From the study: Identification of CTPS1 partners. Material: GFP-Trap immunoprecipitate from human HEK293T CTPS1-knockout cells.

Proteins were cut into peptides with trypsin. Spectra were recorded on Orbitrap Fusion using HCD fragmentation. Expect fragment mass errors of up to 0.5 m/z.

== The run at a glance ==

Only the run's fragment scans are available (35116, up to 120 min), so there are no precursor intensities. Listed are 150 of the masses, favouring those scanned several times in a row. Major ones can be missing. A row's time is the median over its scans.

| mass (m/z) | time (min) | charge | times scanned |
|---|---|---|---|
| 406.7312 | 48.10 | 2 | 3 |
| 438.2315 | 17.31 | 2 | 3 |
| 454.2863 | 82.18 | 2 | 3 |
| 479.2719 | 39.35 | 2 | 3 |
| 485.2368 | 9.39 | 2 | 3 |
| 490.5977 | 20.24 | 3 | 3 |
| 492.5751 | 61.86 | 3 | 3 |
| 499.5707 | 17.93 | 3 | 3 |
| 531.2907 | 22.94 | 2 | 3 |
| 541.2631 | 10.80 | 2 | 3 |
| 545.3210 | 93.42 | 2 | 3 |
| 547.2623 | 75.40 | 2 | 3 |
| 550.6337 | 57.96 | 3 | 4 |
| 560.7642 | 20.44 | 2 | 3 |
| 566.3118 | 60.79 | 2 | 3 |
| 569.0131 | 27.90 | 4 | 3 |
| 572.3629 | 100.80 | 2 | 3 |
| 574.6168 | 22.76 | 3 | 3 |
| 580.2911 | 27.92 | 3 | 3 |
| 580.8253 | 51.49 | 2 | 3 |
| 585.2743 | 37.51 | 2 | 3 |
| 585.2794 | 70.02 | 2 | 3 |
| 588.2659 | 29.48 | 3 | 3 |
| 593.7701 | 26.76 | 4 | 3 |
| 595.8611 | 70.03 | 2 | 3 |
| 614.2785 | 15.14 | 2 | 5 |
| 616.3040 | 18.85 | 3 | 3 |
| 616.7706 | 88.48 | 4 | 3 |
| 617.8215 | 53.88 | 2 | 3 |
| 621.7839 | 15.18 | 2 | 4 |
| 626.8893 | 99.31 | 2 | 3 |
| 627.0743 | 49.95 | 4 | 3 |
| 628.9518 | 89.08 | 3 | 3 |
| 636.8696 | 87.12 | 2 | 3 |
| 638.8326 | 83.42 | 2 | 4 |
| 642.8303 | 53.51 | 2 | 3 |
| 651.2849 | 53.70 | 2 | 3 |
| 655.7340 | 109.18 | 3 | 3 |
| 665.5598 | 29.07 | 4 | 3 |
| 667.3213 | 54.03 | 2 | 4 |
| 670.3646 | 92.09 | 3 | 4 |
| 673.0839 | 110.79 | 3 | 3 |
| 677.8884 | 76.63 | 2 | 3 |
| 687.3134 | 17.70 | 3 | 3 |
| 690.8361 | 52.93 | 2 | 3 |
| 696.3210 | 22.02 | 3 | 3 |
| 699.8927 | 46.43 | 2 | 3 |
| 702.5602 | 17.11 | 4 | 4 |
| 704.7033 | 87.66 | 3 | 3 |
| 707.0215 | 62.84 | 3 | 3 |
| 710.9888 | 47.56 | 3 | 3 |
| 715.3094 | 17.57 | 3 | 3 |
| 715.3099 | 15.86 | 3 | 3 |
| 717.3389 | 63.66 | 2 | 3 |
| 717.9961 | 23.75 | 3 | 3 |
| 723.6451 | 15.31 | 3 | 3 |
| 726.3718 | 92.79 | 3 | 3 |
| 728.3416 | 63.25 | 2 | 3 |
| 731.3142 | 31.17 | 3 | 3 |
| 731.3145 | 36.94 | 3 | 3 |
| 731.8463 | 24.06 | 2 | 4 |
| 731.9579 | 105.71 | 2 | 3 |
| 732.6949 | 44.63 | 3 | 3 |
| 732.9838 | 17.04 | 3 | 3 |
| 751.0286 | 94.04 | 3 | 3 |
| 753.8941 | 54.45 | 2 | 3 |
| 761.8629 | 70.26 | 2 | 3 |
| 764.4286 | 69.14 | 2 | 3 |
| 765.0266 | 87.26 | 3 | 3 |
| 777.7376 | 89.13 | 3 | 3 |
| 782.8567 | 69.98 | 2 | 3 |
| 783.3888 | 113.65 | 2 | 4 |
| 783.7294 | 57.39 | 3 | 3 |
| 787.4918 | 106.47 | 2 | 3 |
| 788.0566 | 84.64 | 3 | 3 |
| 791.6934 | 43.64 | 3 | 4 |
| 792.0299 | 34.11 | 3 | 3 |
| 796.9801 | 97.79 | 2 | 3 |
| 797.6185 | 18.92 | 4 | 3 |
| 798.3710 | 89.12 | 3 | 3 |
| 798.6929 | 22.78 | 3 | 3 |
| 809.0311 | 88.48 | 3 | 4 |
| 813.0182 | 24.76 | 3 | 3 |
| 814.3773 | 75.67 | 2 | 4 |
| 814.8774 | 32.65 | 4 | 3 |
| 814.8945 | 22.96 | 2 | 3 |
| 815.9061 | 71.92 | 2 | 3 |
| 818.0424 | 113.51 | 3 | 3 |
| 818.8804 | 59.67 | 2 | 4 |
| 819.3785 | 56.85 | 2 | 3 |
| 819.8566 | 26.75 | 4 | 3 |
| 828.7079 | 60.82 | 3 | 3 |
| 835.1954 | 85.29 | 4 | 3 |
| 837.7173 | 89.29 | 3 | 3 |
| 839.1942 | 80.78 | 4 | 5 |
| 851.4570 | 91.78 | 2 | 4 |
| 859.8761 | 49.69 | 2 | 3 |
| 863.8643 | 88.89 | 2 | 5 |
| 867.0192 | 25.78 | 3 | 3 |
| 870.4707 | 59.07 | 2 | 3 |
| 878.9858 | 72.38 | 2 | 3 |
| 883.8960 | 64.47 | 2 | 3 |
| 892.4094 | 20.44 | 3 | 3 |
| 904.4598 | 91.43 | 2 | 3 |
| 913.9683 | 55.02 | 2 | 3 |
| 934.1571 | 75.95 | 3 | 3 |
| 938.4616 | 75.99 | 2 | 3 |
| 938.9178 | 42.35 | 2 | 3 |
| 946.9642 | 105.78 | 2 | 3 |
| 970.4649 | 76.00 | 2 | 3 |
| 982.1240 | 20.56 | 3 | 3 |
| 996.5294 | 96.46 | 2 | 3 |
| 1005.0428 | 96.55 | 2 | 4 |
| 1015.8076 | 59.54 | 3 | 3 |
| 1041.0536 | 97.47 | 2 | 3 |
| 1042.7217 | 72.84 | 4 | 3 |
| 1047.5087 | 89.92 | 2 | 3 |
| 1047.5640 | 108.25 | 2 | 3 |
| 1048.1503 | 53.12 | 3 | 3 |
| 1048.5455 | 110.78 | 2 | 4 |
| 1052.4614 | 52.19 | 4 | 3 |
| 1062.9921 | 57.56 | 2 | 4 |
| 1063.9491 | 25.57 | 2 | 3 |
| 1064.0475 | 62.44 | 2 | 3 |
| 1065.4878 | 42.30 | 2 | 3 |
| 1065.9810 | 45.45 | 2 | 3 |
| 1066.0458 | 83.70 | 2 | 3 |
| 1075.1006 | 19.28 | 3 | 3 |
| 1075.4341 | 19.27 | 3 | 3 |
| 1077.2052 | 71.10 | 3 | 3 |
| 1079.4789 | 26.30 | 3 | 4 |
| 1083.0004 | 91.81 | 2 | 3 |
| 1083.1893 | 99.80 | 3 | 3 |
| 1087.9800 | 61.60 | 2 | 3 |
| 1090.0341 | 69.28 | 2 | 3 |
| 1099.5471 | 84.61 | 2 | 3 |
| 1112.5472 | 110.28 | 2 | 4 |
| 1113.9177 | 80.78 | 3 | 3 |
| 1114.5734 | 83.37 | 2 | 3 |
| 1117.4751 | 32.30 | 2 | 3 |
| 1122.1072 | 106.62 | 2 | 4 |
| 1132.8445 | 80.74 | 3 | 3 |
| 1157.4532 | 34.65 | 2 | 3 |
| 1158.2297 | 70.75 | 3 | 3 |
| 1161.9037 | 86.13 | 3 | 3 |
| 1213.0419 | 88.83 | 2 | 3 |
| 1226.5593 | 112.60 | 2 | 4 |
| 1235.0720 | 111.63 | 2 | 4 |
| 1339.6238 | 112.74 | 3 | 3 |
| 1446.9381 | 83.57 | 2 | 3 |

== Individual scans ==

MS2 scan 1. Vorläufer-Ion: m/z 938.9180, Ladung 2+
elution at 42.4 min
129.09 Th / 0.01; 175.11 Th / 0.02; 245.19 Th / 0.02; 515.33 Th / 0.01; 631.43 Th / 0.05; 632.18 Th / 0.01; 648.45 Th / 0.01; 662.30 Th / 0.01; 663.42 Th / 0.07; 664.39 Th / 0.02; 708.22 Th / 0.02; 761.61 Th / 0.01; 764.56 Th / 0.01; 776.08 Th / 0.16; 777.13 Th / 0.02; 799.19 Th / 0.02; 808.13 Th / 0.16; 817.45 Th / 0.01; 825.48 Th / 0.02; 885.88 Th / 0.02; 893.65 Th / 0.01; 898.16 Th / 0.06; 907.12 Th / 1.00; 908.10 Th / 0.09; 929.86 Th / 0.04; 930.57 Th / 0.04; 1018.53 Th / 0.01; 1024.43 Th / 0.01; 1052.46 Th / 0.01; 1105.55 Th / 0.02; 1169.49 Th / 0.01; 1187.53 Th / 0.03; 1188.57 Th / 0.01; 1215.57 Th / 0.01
What it could be:
  FDSSDRSAWYM(ox)GPVSR, 99%
Protein: Crk-like protein (CRKL, P46109)
Explained peaks: y(1) = 175.11; y(5) = 515.33; y(6) = 662.30; y(11)++ = 663.42; y(14)++ = 808.13; prec-H2O++ = 929.86; b(9) = 1052.46; a(10) = 1187.53

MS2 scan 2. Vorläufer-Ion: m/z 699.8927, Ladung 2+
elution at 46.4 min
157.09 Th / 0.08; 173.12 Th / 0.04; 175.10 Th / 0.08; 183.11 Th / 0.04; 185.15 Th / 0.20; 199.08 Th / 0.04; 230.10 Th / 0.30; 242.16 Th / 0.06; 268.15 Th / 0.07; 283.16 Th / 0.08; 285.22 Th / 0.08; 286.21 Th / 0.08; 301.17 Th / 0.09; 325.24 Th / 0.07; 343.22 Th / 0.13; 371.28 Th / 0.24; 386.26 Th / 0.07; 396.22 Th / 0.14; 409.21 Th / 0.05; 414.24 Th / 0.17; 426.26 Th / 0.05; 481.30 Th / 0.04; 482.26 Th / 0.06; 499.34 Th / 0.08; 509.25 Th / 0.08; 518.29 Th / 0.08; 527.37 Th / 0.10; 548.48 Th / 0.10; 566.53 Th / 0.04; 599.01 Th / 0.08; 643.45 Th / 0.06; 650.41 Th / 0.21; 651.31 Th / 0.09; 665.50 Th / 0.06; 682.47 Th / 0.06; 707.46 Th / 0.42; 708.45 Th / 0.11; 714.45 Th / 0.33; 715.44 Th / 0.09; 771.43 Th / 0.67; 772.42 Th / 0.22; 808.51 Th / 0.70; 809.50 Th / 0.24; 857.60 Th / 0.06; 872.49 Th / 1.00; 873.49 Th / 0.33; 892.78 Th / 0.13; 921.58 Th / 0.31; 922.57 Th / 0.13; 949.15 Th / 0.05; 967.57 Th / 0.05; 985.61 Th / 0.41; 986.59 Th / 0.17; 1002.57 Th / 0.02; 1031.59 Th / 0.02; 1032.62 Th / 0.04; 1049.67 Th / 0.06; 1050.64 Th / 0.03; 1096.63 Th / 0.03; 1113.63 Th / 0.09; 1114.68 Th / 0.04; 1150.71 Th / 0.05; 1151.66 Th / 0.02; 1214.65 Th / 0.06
What it could be:
  LATQLTGPVM(ox)PVR, 99%
Protein: Large ribosomal subunit protein eL13 (RPL13, P26373)
Explained peaks: y(1)-H2O or a(2) = 157.09; y(1) = 175.10; b(2) = 185.15; b(3)-H2O = 268.15; b(3) = 286.21; y(3) = 371.28; b(4)-H2O = 396.22; b(4) = 414.24; a(5) = 499.34; b(5)-H2O = 509.25; y(4) = 518.29; b(5) = 527.37; y(10)-H2O++ = 548.48; y(11)-H2O++ = 599.01; y(12)++ = 643.45; y(6) = 714.45; y(6) isotope = 715.44; y(7) = 771.43; y(7) isotope = 772.42; y(8) = 872.49; y(8) isotope = 873.49; y(9)-H2O = 967.57; y(9) = 985.61; y(9) isotope = 986.59; y(10)-NH3 = 1096.63; y(10) = 1113.63; y(10) isotope = 1114.68; y(11) = 1214.65

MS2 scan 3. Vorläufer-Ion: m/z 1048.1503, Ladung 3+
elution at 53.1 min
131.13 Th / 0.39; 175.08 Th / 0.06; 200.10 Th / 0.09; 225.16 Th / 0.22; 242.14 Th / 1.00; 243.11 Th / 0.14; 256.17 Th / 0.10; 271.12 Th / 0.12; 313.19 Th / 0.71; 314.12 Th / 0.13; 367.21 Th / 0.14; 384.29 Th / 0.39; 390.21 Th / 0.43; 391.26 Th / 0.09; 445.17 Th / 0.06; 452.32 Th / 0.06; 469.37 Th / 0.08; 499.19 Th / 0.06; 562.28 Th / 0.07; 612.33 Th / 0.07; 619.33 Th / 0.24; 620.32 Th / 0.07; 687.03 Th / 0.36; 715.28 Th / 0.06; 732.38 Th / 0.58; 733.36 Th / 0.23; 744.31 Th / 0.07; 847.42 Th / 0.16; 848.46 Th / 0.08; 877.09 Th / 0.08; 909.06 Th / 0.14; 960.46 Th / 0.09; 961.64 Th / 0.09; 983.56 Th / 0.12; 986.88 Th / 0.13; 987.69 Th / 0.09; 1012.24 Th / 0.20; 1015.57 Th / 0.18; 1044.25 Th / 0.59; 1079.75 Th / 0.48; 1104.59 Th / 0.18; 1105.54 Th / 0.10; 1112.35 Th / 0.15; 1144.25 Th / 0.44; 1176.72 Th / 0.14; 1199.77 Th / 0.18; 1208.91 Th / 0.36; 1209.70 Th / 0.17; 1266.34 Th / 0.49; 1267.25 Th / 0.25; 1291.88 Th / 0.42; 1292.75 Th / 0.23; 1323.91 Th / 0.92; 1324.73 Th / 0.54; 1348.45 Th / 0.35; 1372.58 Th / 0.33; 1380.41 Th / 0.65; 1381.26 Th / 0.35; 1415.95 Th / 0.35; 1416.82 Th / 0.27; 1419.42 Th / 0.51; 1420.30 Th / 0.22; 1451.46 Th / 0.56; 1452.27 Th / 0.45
What it could be:
  LQAALDDEEAGGRPAM(ox)EPGNGSLDLGGDSAGR, 99%
Protein: Heterogeneous nuclear ribonucleoprotein U (HNRNPU, Q00839)
Explained peaks: y(1) = 175.08; b(2)-NH3 = 225.16; b(2) = 242.14; b(3) = 313.19; b(4)-NH3 = 367.21; b(4) = 384.29; y(4) = 390.21; y(4) isotope = 391.26; y(6) = 562.28; b(6) = 612.33; y(7) = 619.33; y(7) isotope = 620.32; y(15)++ = 687.03; y(8)-NH3 = 715.28; y(8) = 732.38; y(8) isotope = 733.36; y(9) = 847.42; y(9) isotope = 848.46; y(19)++ = 909.06; y(10) = 960.46; y(20)++ = 986.88; y(21)++ = 1015.57; y(22)++ = 1044.25; y(23)++ = 1079.75; y(12) = 1104.59; y(12) isotope = 1105.54; y(24)++ = 1144.25; y(25)-H2O++ = 1199.77; y(25)++ = 1208.91; y(26)++ = 1266.34; y(27)++ = 1323.91; y(15) = 1372.58; y(28)++ = 1380.41; y(29)++ = 1415.95; y(30)++ = 1451.46

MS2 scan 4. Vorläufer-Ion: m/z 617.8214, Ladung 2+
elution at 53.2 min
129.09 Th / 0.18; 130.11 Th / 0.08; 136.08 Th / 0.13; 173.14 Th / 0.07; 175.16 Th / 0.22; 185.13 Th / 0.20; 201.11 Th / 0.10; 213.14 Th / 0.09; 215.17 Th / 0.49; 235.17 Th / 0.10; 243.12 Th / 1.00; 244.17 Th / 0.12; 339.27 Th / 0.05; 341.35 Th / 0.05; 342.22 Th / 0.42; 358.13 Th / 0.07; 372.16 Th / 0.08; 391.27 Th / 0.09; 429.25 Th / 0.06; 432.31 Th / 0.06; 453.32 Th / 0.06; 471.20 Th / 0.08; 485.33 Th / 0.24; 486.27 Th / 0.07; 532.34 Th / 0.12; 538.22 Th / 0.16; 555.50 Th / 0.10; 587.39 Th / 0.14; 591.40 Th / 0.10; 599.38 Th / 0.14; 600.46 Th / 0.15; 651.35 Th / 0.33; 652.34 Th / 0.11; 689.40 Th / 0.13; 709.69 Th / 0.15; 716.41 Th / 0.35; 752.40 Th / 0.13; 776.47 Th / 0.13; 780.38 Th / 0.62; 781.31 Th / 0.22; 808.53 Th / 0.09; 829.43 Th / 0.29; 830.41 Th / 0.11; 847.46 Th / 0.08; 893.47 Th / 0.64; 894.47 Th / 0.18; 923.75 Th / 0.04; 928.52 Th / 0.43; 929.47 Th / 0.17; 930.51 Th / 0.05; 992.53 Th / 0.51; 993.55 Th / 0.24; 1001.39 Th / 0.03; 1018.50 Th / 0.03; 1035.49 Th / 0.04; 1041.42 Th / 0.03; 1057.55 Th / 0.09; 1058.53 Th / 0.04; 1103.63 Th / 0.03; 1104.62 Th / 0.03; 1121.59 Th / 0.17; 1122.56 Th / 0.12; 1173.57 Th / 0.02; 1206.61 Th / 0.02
What it could be:
  IEVIEIM(ox)TDR, 99%
Protein: Heterogeneous nuclear ribonucleoprotein A1 (HNRNPA1, P09651) (or a close relative)
Explained peaks: y(1) = 175.16; a(2) = 215.17; b(2) = 243.12; b(3) = 342.22; y(3) = 391.27; y(4) = 538.22; y(5) = 651.35; y(5) isotope = 652.34; y(6) = 780.38; y(6) isotope = 781.31; y(7) = 893.47; y(7) isotope = 894.47; y(8) = 992.53; y(8) isotope = 993.55; y(9)-H2O = 1103.63; y(9)-NH3 = 1104.62; y(9) = 1121.59; y(9) isotope = 1122.56

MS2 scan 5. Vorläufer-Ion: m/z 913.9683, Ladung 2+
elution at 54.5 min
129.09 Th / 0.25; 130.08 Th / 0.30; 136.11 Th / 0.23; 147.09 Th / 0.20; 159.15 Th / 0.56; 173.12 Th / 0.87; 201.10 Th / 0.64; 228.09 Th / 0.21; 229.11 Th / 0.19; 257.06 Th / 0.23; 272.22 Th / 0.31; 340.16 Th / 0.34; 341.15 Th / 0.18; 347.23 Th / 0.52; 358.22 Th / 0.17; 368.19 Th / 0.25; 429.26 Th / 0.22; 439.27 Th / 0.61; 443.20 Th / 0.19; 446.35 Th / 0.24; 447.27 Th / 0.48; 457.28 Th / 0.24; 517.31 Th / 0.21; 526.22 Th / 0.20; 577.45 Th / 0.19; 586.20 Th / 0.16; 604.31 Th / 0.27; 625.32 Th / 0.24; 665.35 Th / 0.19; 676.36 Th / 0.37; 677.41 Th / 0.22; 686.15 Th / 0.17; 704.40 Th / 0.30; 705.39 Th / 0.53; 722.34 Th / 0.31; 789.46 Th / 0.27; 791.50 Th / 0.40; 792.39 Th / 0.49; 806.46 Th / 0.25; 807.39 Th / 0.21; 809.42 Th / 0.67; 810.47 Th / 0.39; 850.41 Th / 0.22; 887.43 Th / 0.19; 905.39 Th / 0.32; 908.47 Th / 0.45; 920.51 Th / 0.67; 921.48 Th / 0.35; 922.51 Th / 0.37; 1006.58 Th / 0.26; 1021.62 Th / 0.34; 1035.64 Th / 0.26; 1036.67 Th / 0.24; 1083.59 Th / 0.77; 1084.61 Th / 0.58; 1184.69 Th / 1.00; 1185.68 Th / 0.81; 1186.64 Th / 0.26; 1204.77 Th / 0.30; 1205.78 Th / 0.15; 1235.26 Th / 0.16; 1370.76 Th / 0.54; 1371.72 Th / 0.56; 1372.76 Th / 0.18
What it could be:
  TVAGGAWTYNTTSAVTVK, 99%
Protein: Large ribosomal subunit protein eL43 (RPL37A, P61513)
Explained peaks: y(1)-H2O = 129.09; y(1)-NH3 = 130.08; immonium Y = 136.11; y(1) = 147.09; immonium W = 159.15; a(2) = 173.12; b(2) = 201.10; y(2)-H2O = 228.09; b(3) = 272.22; y(3) = 347.23; a(5) = 358.22; b(5)-H2O = 368.19; a(6) or y(4)-NH3 = 429.26; b(6)-H2O = 439.27; y(4) = 446.35; b(6) = 457.28; y(5) = 517.31; y(6) = 604.31; b(7)-H2O = 625.32; y(12)++ = 686.15; y(7) = 705.39; y(8)-NH3 = 789.46; y(8) = 806.46; y(9) = 920.51; y(9) isotope = 921.48; b(10) = 1021.62; y(10) = 1083.59; y(10) isotope = 1084.61; y(11) = 1184.69; y(11) isotope = 1185.68; y(12) = 1370.76; y(12) isotope = 1371.72

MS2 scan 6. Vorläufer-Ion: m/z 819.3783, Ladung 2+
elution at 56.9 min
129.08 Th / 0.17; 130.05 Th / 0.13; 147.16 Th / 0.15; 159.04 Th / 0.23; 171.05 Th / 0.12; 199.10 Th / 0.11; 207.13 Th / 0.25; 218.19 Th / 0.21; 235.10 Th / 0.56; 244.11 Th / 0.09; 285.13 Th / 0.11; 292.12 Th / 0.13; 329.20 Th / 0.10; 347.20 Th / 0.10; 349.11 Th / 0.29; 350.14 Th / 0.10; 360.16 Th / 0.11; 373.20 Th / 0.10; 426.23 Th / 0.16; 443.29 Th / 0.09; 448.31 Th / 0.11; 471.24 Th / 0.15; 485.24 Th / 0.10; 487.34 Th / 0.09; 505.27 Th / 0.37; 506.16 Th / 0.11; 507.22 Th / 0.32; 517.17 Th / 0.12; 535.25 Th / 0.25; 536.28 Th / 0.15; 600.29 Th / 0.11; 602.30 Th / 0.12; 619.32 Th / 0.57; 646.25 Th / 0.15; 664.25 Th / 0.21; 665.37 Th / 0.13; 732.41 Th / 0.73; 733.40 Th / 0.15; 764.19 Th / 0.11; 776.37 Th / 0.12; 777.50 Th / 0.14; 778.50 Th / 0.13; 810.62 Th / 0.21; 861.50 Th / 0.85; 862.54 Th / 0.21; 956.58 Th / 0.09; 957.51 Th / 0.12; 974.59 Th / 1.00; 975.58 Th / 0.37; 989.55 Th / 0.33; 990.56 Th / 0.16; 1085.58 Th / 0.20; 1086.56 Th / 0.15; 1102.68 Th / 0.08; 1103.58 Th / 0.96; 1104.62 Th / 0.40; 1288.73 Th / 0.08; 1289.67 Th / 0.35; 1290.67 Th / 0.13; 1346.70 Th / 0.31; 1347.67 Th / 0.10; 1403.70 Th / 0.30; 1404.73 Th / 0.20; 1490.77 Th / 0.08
What it could be:
  M(ox)SGGWELELNGTEAK, 99%
Protein: Complement component 1 Q subcomponent-binding protein, mitochondrial (C1QBP, Q07021)
Explained peaks: y(1)-H2O = 129.08; y(1) = 147.16; immonium W = 159.04; a(2) = 207.13; y(2) = 218.19; b(2) = 235.10; b(3) = 292.12; y(3)-H2O = 329.20; y(3) = 347.20; b(4) = 349.11; y(4) = 448.31; y(5) = 505.27; y(5) isotope = 506.16; a(5) = 507.22; b(5)-H2O = 517.17; b(5) = 535.25; y(6)-NH3 = 602.30; y(6) = 619.32; b(6)-H2O = 646.25; b(6) = 664.25; y(7) = 732.41; y(7) isotope = 733.40; prec-H2O++ = 810.62; y(8) = 861.50; y(8) isotope = 862.54; y(9)-H2O = 956.58; y(9)-NH3 = 957.51; y(9) = 974.59; y(9) isotope = 975.58; y(10)-H2O = 1085.58; y(10) = 1103.58; y(10) isotope = 1104.62; y(11) = 1289.67; y(11) isotope = 1290.67; y(12) = 1346.70; y(12) isotope = 1347.67; y(13) = 1403.70; y(13) isotope = 1404.73; y(14) = 1490.77

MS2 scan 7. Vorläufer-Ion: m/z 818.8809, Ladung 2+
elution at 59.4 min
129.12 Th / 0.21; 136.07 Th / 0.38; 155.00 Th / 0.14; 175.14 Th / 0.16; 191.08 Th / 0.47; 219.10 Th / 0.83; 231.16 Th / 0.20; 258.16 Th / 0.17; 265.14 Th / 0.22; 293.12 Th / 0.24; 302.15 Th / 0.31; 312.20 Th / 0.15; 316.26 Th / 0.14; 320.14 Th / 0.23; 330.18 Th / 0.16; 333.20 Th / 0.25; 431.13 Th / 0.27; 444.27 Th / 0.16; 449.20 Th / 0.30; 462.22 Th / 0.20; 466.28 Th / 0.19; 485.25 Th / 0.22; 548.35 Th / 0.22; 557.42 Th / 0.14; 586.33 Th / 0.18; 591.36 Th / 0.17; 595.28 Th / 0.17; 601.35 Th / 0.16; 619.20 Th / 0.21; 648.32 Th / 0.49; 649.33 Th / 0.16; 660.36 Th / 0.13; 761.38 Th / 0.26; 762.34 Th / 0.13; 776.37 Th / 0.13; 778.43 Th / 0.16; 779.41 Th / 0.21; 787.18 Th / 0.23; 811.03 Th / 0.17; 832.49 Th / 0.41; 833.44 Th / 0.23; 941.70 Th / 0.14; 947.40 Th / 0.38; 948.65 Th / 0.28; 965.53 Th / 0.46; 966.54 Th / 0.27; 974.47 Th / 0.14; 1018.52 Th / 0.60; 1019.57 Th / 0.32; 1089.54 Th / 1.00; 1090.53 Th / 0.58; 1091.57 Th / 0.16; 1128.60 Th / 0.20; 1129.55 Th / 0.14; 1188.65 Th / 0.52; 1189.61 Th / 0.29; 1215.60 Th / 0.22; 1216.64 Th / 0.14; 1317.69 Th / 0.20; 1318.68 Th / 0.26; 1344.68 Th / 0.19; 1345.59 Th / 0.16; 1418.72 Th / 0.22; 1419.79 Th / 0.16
What it could be:
  M(ox)ATEVAADALGEEWK, 99%
Protein: Small ribosomal subunit protein eS6 (RPS6, P62753)
Explained peaks: y(1)-H2O = 129.12; a(2) = 191.08; b(2) = 219.10; b(3)-H2O = 302.15; b(3) = 320.14; y(2) = 333.20; b(4)-H2O = 431.13; y(3)-H2O = 444.27; b(4) = 449.20; y(3) = 462.22; b(5) = 548.35; y(4) = 591.36; b(6)-H2O = 601.35; b(6) = 619.20; y(5) = 648.32; y(5) isotope = 649.33; y(6) = 761.38; y(6) isotope = 762.34; y(7) = 832.49; y(7) isotope = 833.44; y(8) = 947.40; y(9) = 1018.52; y(9) isotope = 1019.57; y(10) = 1089.54; y(10) isotope = 1090.53; y(11) = 1188.65; y(11) isotope = 1189.61; y(12) = 1317.69; y(13) = 1418.72; y(13) isotope = 1419.79

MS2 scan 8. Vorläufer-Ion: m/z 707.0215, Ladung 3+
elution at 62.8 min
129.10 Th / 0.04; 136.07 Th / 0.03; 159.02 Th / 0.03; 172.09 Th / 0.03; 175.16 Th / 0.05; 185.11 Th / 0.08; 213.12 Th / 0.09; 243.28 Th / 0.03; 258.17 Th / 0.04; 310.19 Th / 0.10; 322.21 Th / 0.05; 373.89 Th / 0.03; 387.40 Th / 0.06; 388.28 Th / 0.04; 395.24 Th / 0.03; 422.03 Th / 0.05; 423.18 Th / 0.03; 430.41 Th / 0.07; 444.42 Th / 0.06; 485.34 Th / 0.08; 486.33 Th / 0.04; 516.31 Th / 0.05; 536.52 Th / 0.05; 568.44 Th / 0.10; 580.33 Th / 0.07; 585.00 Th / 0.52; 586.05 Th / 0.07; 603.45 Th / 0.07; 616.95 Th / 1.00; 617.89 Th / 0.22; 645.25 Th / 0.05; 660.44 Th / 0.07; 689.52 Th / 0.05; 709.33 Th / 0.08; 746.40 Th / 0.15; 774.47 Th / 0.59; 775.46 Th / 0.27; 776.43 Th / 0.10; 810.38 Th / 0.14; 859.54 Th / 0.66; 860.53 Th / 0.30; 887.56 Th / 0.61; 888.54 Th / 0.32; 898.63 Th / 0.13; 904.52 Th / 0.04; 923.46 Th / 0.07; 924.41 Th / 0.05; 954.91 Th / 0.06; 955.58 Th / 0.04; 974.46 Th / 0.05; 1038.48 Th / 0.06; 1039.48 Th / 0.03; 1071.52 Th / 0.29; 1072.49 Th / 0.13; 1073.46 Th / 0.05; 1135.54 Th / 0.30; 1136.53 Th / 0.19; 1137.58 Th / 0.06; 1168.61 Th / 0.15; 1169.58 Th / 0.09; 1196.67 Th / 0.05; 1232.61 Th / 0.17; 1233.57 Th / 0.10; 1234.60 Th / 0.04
What it could be:
  SRLFVGNLPPDITEEEM(ox)R, 99%
Protein: Non-POU domain-containing octamer-binding protein (NONO, Q15233)
Explained peaks: y(1) = 175.16; y(2) = 322.21; b(8)++ = 444.42; y(9)++ = 568.44; y(4) = 580.33; b(5) = 603.45; y(10)++ = 616.95; b(6) = 660.44; y(5) = 709.33; a(7) = 746.40; b(7) = 774.47; b(7) isotope = 775.46; y(6) = 810.38; a(8) = 859.54; b(8) = 887.56; b(8) isotope = 888.54; y(7) = 923.46; y(7) isotope = 924.41; y(8) = 1038.48; y(8) isotope = 1039.48; y(9) = 1135.54; y(9) isotope = 1136.53; b(11) = 1196.67; y(10) = 1232.61; y(10) isotope = 1233.57

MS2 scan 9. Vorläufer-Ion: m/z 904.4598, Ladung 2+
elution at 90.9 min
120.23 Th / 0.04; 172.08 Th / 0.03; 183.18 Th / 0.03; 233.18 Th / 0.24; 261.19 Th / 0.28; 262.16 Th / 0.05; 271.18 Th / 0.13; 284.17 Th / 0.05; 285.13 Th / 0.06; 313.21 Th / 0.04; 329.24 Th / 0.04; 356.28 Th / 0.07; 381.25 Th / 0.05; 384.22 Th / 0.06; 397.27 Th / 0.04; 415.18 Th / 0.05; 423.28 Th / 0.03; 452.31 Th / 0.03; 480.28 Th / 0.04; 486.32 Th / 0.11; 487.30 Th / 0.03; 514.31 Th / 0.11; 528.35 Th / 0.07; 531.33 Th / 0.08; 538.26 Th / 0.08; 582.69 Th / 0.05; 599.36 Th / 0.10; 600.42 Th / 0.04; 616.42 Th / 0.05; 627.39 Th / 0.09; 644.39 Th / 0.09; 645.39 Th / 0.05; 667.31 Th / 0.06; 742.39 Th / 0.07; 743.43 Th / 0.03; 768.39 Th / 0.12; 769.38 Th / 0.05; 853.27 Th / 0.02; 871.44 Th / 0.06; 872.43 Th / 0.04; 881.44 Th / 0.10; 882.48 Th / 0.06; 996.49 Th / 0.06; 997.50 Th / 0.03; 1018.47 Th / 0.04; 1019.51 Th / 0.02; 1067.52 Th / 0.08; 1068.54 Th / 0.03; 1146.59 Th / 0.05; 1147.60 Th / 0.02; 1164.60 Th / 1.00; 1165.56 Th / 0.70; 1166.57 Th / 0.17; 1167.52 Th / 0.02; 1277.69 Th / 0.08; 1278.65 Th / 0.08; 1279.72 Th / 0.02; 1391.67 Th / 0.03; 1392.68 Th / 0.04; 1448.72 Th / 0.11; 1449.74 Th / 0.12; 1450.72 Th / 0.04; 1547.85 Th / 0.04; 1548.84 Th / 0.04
What it could be:
  LFVGNLPADITEDEFK, 99%
Protein: Splicing factor, proline- and glutamine-rich (SFPQ, P23246)
Explained peaks: immonium F = 120.23; a(2) = 233.18; b(2) = 261.19; y(3) = 423.28; b(5)-NH3 = 514.31; b(5) = 531.33; y(4) = 538.26; a(6) = 616.42; b(6)-NH3 = 627.39; b(6) = 644.39; b(6) isotope = 645.39; y(5) = 667.31; y(6) = 768.39; y(6) isotope = 769.38; y(7) = 881.44; y(7) isotope = 882.48; y(8) = 996.49; y(8) isotope = 997.50; y(9) = 1067.52; y(9) isotope = 1068.54; y(10)-H2O = 1146.59; y(10) = 1164.60; y(10) isotope = 1165.56; y(11) = 1277.69; y(11) isotope = 1278.65; y(12) = 1391.67; y(13) = 1448.72; y(13) isotope = 1449.74; y(14) = 1547.85; y(14) isotope = 1548.84

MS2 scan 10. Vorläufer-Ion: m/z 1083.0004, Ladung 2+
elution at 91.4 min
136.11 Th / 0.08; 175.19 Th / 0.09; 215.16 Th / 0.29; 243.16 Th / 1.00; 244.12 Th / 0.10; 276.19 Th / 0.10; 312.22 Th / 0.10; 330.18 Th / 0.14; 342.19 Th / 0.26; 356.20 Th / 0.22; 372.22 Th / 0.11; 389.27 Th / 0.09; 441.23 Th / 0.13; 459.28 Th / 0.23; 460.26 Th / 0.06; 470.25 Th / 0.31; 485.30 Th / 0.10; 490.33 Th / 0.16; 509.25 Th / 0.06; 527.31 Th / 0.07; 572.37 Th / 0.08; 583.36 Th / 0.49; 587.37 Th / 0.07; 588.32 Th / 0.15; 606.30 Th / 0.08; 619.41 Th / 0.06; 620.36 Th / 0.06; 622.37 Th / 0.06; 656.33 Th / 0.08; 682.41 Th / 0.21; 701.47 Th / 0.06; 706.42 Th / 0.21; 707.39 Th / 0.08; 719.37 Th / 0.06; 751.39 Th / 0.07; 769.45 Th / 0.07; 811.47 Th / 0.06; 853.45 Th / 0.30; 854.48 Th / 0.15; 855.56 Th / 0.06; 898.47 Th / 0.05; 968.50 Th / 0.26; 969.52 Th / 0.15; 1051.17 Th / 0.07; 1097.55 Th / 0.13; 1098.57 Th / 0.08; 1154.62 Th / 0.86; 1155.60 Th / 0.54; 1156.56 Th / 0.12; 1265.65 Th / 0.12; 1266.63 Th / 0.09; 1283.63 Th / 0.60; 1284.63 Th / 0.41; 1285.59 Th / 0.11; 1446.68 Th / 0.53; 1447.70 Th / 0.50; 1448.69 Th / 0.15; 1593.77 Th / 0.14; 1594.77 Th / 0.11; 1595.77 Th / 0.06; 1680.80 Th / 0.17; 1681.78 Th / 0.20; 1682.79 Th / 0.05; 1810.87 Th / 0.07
What it could be:
  IEIESFYEGEDFSETLTR, 99%
Protein: Endoplasmic reticulum chaperone BiP (HSPA5, P11021)
Explained peaks: immonium Y = 136.11; y(1) = 175.19; a(2) = 215.16; b(2) = 243.16; y(2) = 276.19; b(3) = 356.20; y(3)-NH3 = 372.22; y(3) = 389.27; b(4) = 485.30; y(4) = 490.33; b(5) = 572.37; y(5) = 619.41; b(6)-H2O = 701.47; y(6) = 706.42; y(6) isotope = 707.39; b(6) = 719.37; y(7) = 853.45; y(8) = 968.50; y(8) isotope = 969.52; y(9) = 1097.55; y(9) isotope = 1098.57; y(10) = 1154.62; y(10) isotope = 1155.60; y(11)-H2O = 1265.65; y(11) = 1283.63; y(11) isotope = 1284.63; y(12) = 1446.68; y(12) isotope = 1447.70; y(13) = 1593.77; y(13) isotope = 1594.77; y(14) = 1680.80; y(14) isotope = 1681.78

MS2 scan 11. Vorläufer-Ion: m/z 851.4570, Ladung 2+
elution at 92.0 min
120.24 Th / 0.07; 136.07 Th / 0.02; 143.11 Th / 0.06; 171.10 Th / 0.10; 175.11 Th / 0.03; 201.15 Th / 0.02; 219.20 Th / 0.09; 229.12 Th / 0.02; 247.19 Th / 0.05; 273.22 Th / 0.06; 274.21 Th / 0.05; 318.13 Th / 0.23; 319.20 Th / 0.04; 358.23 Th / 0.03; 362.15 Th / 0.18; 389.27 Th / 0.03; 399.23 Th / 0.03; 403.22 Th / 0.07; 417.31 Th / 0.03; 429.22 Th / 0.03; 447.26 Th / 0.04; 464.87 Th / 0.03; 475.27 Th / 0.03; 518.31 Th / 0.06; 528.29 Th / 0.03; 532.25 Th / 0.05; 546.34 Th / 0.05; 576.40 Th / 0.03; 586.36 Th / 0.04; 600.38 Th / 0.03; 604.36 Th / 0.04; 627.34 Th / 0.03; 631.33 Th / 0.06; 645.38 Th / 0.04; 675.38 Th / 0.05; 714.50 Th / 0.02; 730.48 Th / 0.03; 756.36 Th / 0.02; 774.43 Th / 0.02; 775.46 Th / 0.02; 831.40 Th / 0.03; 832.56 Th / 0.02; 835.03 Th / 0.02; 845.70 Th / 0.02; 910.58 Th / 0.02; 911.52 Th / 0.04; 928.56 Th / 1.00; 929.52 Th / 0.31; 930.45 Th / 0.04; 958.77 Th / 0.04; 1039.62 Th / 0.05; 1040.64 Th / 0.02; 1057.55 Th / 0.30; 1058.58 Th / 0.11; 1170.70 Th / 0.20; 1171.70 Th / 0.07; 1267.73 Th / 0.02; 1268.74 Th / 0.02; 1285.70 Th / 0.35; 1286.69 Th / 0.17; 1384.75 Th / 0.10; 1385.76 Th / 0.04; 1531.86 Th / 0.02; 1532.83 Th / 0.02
What it could be:
  AVFVDLEPTVIDEVR, 99%
Protein: Tubulin alpha-1A chain (TUBA1A, Q71U36) (or a close relative)
Explained peaks: immonium F = 120.24; a(2) = 143.11; b(2) = 171.10; y(1) = 175.11; y(2) = 274.21; b(3) = 318.13; a(4) = 389.27; b(4)-H2O = 399.23; y(3) = 403.22; b(4) = 417.31; y(8)++ = 464.87; y(4) = 518.31; b(5) = 532.25; b(6)-H2O = 627.34; y(5) = 631.33; b(6) = 645.38; y(6) = 730.48; b(7)-H2O = 756.36; b(7) = 774.43; y(7) = 831.40; y(7) isotope = 832.56; y(8)-H2O = 910.58; y(8)-NH3 = 911.52; y(8) = 928.56; y(8) isotope = 929.52; y(9)-H2O = 1039.62; y(9) = 1057.55; y(9) isotope = 1058.58; y(10) = 1170.70; y(10) isotope = 1171.70; y(11)-H2O = 1267.73; y(11)-NH3 = 1268.74; y(11) = 1285.70; y(11) isotope = 1286.69; y(12) = 1384.75; y(12) isotope = 1385.76; y(13) = 1531.86; y(13) isotope = 1532.83

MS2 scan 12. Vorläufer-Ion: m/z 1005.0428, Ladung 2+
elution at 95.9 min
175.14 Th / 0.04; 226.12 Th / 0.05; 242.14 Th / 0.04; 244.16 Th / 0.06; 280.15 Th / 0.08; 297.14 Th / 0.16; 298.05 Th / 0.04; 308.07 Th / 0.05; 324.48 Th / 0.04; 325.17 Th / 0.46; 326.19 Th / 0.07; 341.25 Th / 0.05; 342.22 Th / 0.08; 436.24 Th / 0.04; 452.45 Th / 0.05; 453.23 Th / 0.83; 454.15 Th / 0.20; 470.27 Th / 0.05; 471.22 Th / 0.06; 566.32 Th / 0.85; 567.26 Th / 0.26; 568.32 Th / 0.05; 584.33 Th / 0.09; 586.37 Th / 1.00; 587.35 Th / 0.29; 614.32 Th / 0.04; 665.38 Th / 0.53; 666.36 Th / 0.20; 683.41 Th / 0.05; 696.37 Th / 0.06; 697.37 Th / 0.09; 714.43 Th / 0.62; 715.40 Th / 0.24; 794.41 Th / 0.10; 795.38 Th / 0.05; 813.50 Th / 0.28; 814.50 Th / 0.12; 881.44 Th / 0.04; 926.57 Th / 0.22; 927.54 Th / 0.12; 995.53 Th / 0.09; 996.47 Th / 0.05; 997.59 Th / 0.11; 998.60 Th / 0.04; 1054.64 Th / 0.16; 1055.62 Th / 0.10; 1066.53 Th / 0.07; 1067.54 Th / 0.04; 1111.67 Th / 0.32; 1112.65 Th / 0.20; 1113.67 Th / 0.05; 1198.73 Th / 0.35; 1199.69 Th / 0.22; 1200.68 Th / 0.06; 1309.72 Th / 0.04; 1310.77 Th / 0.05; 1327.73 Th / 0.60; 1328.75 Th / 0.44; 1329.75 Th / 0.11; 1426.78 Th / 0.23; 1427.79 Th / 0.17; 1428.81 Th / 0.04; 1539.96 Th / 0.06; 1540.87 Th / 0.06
What it could be:
  QVKLVNIRNDDIADGNPK, 60%
Protein: Plectin (PLEC, Q15149), if the peptide is right
Explained peaks: y(2)-H2O = 226.12; y(2) = 244.16; y(3)-NH3 = 341.25; b(4)-NH3 = 452.45; y(6)-NH3 = 584.33; b(6)-NH3 = 665.38; b(6)-NH3 isotope = 666.36; y(7)-H2O = 696.37; y(7)-NH3 = 697.37; y(7) = 714.43; y(7) isotope = 715.40; y(9)-H2O = 926.57; y(9)-H2O isotope = 927.54; y(12)-H2O = 1309.72; y(12)-NH3 = 1310.77; y(12) = 1327.73; y(12) isotope = 1328.75

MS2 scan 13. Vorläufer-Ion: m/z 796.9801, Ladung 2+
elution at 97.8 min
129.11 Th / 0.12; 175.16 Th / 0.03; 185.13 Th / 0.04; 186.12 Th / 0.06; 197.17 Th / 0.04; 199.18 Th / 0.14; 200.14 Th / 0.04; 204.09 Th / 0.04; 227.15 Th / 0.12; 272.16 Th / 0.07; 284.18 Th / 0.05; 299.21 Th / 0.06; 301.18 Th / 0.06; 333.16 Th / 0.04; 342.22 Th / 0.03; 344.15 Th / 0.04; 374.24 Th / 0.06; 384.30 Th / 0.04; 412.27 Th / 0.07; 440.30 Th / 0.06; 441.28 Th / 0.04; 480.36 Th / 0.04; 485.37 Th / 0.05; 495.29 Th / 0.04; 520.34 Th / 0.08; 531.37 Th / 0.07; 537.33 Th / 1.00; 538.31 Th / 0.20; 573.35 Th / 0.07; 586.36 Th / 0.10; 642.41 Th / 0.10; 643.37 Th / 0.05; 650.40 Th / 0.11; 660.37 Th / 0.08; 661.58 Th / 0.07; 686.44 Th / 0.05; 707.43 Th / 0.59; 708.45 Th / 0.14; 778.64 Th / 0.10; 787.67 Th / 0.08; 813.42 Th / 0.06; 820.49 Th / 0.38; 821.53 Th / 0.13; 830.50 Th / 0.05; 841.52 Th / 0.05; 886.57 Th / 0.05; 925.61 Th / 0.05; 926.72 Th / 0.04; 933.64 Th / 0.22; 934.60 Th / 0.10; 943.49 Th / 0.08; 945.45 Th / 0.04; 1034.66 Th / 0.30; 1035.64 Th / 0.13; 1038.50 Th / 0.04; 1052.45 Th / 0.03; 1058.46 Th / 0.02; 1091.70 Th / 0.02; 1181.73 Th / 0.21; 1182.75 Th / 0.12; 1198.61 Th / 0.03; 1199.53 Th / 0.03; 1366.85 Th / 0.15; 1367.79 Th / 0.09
What it could be:
  LLGQFTLIGIPPAPR, 99%
Protein: Stress-70 protein, mitochondrial (HSPA9, P38646)
Explained peaks: y(1) = 175.16; a(2) = 199.18; b(2) = 227.15; y(2) = 272.16; b(3) = 284.18; a(4) = 384.30; b(4) = 412.27; y(4) = 440.30; y(5)-NH3 = 520.34; a(5) = 531.37; y(5) = 537.33; y(5) isotope = 538.31; b(6)-H2O = 642.41; y(6) = 650.40; b(6) = 660.37; y(7) = 707.43; y(7) isotope = 708.45; y(8) = 820.49; y(8) isotope = 821.53; b(8) = 886.57; b(9)-H2O = 925.61; y(9) = 933.64; y(9) isotope = 934.60; b(9) = 943.49; y(10) = 1034.66; y(10) isotope = 1035.64; y(11) = 1181.73; y(11) isotope = 1182.75; y(13) = 1366.85; y(13) isotope = 1367.79

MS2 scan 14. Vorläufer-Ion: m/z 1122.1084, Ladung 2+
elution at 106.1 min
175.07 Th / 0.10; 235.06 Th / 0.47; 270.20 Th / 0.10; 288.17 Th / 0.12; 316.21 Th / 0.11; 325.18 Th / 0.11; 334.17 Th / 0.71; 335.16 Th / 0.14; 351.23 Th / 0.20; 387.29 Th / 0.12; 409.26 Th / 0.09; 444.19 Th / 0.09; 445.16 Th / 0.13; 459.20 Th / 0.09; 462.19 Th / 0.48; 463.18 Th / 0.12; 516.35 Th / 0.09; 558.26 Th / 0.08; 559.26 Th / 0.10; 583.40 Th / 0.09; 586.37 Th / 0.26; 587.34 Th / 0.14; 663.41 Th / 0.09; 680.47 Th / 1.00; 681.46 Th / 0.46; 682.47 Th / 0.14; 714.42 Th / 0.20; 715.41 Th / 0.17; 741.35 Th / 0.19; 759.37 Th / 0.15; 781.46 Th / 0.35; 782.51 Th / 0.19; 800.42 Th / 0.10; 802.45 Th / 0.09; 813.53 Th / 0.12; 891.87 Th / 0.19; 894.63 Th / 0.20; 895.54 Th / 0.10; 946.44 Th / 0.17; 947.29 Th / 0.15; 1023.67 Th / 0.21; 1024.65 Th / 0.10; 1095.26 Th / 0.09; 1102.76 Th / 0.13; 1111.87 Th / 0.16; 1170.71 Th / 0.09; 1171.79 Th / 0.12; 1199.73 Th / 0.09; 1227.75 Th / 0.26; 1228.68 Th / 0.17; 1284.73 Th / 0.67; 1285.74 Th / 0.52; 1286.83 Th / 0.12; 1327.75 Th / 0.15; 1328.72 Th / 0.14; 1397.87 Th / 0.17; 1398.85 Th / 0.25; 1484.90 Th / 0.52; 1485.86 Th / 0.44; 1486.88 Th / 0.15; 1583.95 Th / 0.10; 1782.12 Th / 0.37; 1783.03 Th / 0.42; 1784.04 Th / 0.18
What it could be:
  M(ox)SVQPTVSLGGFEITPPVVLR, 99%
Protein: Nucleophosmin (NPM1, P06748)
Explained peaks: y(1) = 175.07; b(2) = 235.06; y(2)-H2O = 270.20; y(2) = 288.17; b(3)-H2O = 316.21; b(3) = 334.17; y(3) = 387.29; b(4)-H2O = 444.19; b(4)-NH3 = 445.16; b(4) = 462.19; b(4) isotope = 463.18; b(5) = 559.26; y(5) = 583.40; y(6)-NH3 = 663.41; y(6) = 680.47; y(6) isotope = 681.46; b(7)-H2O = 741.35; b(7) = 759.37; y(7) = 781.46; y(7) isotope = 782.51; y(8) = 894.63; y(8) isotope = 895.54; y(9) = 1023.67; y(9) isotope = 1024.65; y(10) = 1170.71; y(11) = 1227.75; y(11) isotope = 1228.68; y(12) = 1284.73; y(12) isotope = 1285.74; y(13) = 1397.87; y(14) = 1484.90; y(14) isotope = 1485.86; y(15) = 1583.95; y(17) = 1782.12; y(17) isotope = 1783.03

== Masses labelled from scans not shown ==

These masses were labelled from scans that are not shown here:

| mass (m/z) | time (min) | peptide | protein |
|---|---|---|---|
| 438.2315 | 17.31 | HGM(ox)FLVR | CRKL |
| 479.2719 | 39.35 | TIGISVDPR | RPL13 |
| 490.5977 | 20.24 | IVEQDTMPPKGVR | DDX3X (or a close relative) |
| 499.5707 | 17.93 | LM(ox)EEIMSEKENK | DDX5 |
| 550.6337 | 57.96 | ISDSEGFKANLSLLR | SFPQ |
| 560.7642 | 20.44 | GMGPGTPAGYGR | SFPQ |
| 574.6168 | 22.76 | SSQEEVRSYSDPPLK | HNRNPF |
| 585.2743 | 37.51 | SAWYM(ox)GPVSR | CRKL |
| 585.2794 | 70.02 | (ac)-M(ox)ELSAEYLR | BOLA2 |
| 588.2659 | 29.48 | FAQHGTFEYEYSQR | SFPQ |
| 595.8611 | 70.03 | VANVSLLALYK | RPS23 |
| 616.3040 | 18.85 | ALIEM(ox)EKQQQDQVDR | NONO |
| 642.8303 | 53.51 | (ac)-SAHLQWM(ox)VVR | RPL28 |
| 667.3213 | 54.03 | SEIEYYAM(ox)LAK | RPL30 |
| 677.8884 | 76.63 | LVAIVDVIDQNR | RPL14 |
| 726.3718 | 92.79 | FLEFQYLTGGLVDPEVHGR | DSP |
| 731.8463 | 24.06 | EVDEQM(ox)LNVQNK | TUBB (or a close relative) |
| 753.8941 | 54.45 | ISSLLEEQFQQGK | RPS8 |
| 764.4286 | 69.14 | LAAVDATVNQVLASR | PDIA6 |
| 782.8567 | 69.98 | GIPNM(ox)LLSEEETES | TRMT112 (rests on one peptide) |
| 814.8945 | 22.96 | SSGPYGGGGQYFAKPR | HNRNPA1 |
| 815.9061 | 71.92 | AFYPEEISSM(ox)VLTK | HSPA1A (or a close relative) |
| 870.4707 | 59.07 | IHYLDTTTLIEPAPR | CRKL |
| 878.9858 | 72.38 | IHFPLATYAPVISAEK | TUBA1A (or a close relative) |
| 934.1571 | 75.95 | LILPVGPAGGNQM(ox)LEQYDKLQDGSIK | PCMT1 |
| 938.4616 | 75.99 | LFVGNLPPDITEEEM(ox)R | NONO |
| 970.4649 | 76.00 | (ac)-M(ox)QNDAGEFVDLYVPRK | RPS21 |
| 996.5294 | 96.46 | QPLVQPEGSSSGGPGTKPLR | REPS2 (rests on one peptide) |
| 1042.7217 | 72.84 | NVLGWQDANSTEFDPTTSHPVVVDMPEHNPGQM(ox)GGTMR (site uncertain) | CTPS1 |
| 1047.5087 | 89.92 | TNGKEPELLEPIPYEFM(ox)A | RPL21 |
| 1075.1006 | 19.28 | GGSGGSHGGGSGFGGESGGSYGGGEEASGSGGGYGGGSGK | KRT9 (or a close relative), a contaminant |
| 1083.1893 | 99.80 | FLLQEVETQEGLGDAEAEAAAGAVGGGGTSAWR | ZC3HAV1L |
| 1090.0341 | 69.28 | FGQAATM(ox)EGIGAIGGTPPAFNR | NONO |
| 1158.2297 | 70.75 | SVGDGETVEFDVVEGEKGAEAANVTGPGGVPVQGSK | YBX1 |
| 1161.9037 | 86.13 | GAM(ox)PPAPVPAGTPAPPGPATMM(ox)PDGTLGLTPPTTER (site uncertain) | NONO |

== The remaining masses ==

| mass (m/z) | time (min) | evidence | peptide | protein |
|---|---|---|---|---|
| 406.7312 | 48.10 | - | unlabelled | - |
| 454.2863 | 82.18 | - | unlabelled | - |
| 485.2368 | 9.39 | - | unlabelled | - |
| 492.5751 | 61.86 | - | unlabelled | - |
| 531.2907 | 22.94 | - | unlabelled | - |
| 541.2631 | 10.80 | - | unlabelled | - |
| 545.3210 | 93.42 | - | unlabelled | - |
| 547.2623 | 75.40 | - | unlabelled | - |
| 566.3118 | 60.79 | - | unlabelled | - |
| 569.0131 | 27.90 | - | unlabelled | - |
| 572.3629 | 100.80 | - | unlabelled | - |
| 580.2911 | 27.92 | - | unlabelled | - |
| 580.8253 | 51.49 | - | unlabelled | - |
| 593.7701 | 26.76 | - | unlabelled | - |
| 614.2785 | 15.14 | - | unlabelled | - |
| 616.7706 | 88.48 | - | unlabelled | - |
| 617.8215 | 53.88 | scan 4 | IEVIEIM(ox)TDR | HNRNPA1 (or a close relative) |
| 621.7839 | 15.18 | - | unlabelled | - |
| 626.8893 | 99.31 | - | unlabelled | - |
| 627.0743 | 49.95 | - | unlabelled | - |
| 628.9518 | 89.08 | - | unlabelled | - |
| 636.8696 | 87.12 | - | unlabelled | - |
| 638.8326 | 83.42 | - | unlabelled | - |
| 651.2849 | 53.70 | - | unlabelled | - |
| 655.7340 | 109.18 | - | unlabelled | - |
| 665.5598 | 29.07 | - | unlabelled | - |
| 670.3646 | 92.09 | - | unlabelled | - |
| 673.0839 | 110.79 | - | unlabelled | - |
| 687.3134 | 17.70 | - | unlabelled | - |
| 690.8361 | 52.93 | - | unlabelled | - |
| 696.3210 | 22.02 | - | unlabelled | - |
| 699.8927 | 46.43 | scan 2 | LATQLTGPVM(ox)PVR | RPL13 |
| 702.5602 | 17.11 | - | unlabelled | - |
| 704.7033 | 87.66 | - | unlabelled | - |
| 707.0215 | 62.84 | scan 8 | SRLFVGNLPPDITEEEM(ox)R | NONO |
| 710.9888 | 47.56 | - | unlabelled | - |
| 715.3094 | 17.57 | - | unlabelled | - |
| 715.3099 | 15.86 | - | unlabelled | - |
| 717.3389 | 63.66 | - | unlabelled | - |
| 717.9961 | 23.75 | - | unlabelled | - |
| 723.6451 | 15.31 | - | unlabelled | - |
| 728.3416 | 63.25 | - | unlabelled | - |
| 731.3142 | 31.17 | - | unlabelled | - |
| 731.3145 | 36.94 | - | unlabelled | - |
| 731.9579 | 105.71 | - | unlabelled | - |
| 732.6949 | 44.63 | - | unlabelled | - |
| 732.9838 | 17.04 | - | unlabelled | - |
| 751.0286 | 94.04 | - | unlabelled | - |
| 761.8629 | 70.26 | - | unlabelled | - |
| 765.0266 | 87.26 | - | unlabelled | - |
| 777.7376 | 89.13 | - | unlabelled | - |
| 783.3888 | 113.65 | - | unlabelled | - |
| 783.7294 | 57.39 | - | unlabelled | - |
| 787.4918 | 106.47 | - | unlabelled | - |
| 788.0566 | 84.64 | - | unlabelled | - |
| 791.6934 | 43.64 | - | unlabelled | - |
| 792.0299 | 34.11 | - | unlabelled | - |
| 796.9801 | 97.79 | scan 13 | LLGQFTLIGIPPAPR | HSPA9 |
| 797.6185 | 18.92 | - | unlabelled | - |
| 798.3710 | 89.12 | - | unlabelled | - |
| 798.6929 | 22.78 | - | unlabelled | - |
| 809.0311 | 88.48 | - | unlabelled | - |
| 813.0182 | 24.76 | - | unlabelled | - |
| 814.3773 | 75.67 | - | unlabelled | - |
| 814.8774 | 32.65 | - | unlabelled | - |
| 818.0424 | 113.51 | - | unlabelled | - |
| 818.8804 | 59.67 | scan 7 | M(ox)ATEVAADALGEEWK | RPS6 |
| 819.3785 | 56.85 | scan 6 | M(ox)SGGWELELNGTEAK | C1QBP |
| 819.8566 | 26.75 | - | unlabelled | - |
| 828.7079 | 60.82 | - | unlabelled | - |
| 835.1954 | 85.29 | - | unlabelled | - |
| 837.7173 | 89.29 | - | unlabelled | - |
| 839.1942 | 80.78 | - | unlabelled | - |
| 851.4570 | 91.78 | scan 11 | AVFVDLEPTVIDEVR | TUBA1A (or a close relative) |
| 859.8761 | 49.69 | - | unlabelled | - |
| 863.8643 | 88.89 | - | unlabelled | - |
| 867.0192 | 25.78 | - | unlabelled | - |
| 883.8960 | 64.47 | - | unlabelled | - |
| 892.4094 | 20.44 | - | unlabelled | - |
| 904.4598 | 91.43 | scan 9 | LFVGNLPADITEDEFK | SFPQ |
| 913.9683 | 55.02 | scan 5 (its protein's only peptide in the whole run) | TVAGGAWTYNTTSAVTVK | RPL37A (rests on one peptide) |
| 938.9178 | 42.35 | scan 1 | FDSSDRSAWYM(ox)GPVSR | CRKL |
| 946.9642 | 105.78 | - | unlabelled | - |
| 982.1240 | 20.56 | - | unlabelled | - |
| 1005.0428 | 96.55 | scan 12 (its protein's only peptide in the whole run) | QVKLVNIRNDDIADGNPK (uncertain) | PLEC, if the peptide is right (rests on one peptide) |
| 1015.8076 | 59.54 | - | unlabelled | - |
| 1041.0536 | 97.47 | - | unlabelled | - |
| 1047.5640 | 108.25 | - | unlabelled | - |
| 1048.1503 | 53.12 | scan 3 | LQAALDDEEAGGRPAM(ox)EPGNGSLDLGGDSAGR | HNRNPU |
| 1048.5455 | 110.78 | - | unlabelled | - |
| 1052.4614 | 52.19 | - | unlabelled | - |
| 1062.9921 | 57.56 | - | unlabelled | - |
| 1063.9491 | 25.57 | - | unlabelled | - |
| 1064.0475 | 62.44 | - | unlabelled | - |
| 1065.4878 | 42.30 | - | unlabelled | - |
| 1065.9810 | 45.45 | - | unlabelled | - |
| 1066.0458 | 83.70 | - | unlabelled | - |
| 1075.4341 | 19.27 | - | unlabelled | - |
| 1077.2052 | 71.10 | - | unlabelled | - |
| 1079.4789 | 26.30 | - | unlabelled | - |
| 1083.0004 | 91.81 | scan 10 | IEIESFYEGEDFSETLTR | HSPA5 |
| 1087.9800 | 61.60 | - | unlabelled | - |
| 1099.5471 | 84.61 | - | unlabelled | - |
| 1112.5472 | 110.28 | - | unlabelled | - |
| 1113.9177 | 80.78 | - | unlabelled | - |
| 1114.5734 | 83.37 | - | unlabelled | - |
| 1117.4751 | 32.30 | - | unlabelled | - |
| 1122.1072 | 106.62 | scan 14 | M(ox)SVQPTVSLGGFEITPPVVLR | NPM1 |
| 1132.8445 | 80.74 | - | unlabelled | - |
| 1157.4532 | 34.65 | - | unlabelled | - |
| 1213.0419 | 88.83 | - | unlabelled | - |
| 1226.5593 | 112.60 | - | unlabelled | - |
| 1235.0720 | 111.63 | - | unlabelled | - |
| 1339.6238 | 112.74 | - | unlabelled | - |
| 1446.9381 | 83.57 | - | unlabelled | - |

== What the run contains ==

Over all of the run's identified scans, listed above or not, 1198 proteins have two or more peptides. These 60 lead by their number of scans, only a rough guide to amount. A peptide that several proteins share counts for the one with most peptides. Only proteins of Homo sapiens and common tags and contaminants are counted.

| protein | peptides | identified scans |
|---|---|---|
| Keratin, type I cytoskeletal 9 (KRT9, P35527), a common contaminant | 34 | 105 |
| Tubulin beta chain (TUBB, P07437) | 23 | 105 |
| Heat shock cognate 71 kDa protein (HSPA8, P11142) | 38 | 96 |
| Non-POU domain-containing octamer-binding protein (NONO, Q15233) | 24 | 95 |
| Splicing factor, proline- and glutamine-rich (SFPQ, P23246) | 27 | 90 |
| CTP synthase 1 (CTPS1, P17812) | 26 | 86 |
| Proliferation marker protein Ki-67 (MKI67, P46013) | 66 | 85 |
| Crk-like protein (CRKL, P46109) | 24 | 83 |
| Fatty acid synthase (FASN, P49327) | 56 | 80 |
| Keratin, type II cytoskeletal 1 (KRT1, P04264), a common contaminant | 33 | 67 |
| Nucleolin (NCL, P19338) | 29 | 60 |
| Keratin, type I cytoskeletal 10 (KRT10, P13645), a common contaminant | 23 | 59 |
| Nucleophosmin (NPM1, P06748) | 9 | 58 |
| Heterogeneous nuclear ribonucleoprotein M (HNRNPM, P52272) | 23 | 54 |
| Far upstream element-binding protein 2 (KHSRP, Q92945) | 23 | 52 |
| Desmoplakin (DSP, P15924) | 39 | 50 |
| Probable ATP-dependent RNA helicase DDX5 (DDX5, P17844) | 31 | 50 |
| Poly [ADP-ribose] polymerase 1 (PARP1, P09874) | 31 | 49 |
| Peroxiredoxin-1 (PRDX1, Q06830) | 17 | 47 |
| Tubulin alpha-1A chain (TUBA1A, Q71U36) (or a close relative) | 15 | 45 |
| DNA-dependent protein kinase catalytic subunit (PRKDC, P78527) | 35 | 43 |
| Heat shock 70 kDa protein 1A (HSPA1A, P0DMV8) | 21 | 43 |
| Trypsin (P00761, Sus scrofa), a common contaminant | 4 | 43 |
| Elongation factor 1-alpha 1 (EEF1A1, P68104) (or a close relative) | 19 | 40 |
| Phenylalanine--tRNA ligase alpha subunit (FARSA, Q9Y285) | 17 | 38 |
| Heterogeneous nuclear ribonucleoprotein H (HNRNPH1, P31943) | 15 | 38 |
| DNA topoisomerase 2-alpha (TOP2A, P11388) | 27 | 37 |
| Endoplasmic reticulum chaperone BiP (HSPA5, P11021) | 25 | 37 |
| Poly(rC)-binding protein 1 (PCBP1, Q15365) | 9 | 34 |
| Nucleolar RNA helicase 2 (DDX21, Q9NR30) | 27 | 33 |
| Actin, cytoplasmic 2 (ACTG1, P63261) (or a close relative) | 14 | 33 |
| Mediator of DNA damage checkpoint protein 1 (MDC1, Q14676) | 26 | 32 |
| ATP-dependent RNA helicase A (DHX9, Q08211) | 22 | 32 |
| Elongation factor 2 (EEF2, P13639) | 18 | 32 |
| Ras GTPase-activating protein-binding protein 1 (G3BP1, Q13283) | 15 | 32 |
| Large ribosomal subunit protein uL3 (RPL3, P39023) | 11 | 32 |
| Dynamin-like GTPase OPA1, mitochondrial (OPA1, O60313) | 23 | 31 |
| Targeting protein for Xklp2 (TPX2, Q9ULW0) | 23 | 31 |
| Keratin, type II cytoskeletal 2 epidermal (KRT2, P35908), a common contaminant | 19 | 31 |
| Heterogeneous nuclear ribonucleoprotein A1 (HNRNPA1, P09651) | 12 | 31 |
| Small ribosomal subunit protein uS3 (RPS3, P23396) | 16 | 30 |
| Serine/arginine repetitive matrix protein 2 (SRRM2, Q9UQ35) | 23 | 28 |
| Polyadenylate-binding protein 1 (PABPC1, P11940) | 19 | 28 |
| Protein RCC2 (RCC2, Q9P258) | 16 | 28 |
| Multifunctional protein CAD (CAD, P27708) | 23 | 27 |
| Heterogeneous nuclear ribonucleoprotein K (HNRNPK, P61978) | 15 | 27 |
| Polypyrimidine tract-binding protein 1 (PTBP1, P26599) | 14 | 26 |
| S-adenosylmethionine synthase isoform type-2 (MAT2A, P31153) | 17 | 25 |
| Heterogeneous nuclear ribonucleoprotein U (HNRNPU, Q00839) | 15 | 25 |
| Tubulin beta-4B chain (TUBB4B, P68371) | 7 | 25 |
| Profilin-2 (PFN2, P35080) | 11 | 24 |
| ATPase family AAA domain-containing protein 3A (ATAD3A, Q9NVI7) | 16 | 23 |
| Probable ATP-dependent RNA helicase DDX17 (DDX17, Q92841) | 16 | 23 |
| Nuclear pore complex protein Nup155 (NUP155, O75694) | 15 | 23 |
| Small ribosomal subunit protein eS6 (RPS6, P62753) | 9 | 23 |
| Trifunctional purine biosynthetic protein adenosine-3 (GART, P22102) | 17 | 22 |
| Small ribosomal subunit protein uS15 (RPS13, P62277) | 16 | 22 |
| 60 kDa heat shock protein, mitochondrial (HSPD1, P10809) | 16 | 22 |
| Caprin-1 (CAPRIN1, Q14444) | 14 | 22 |
| Large ribosomal subunit protein uL4 (RPL4, P36578) | 14 | 22 |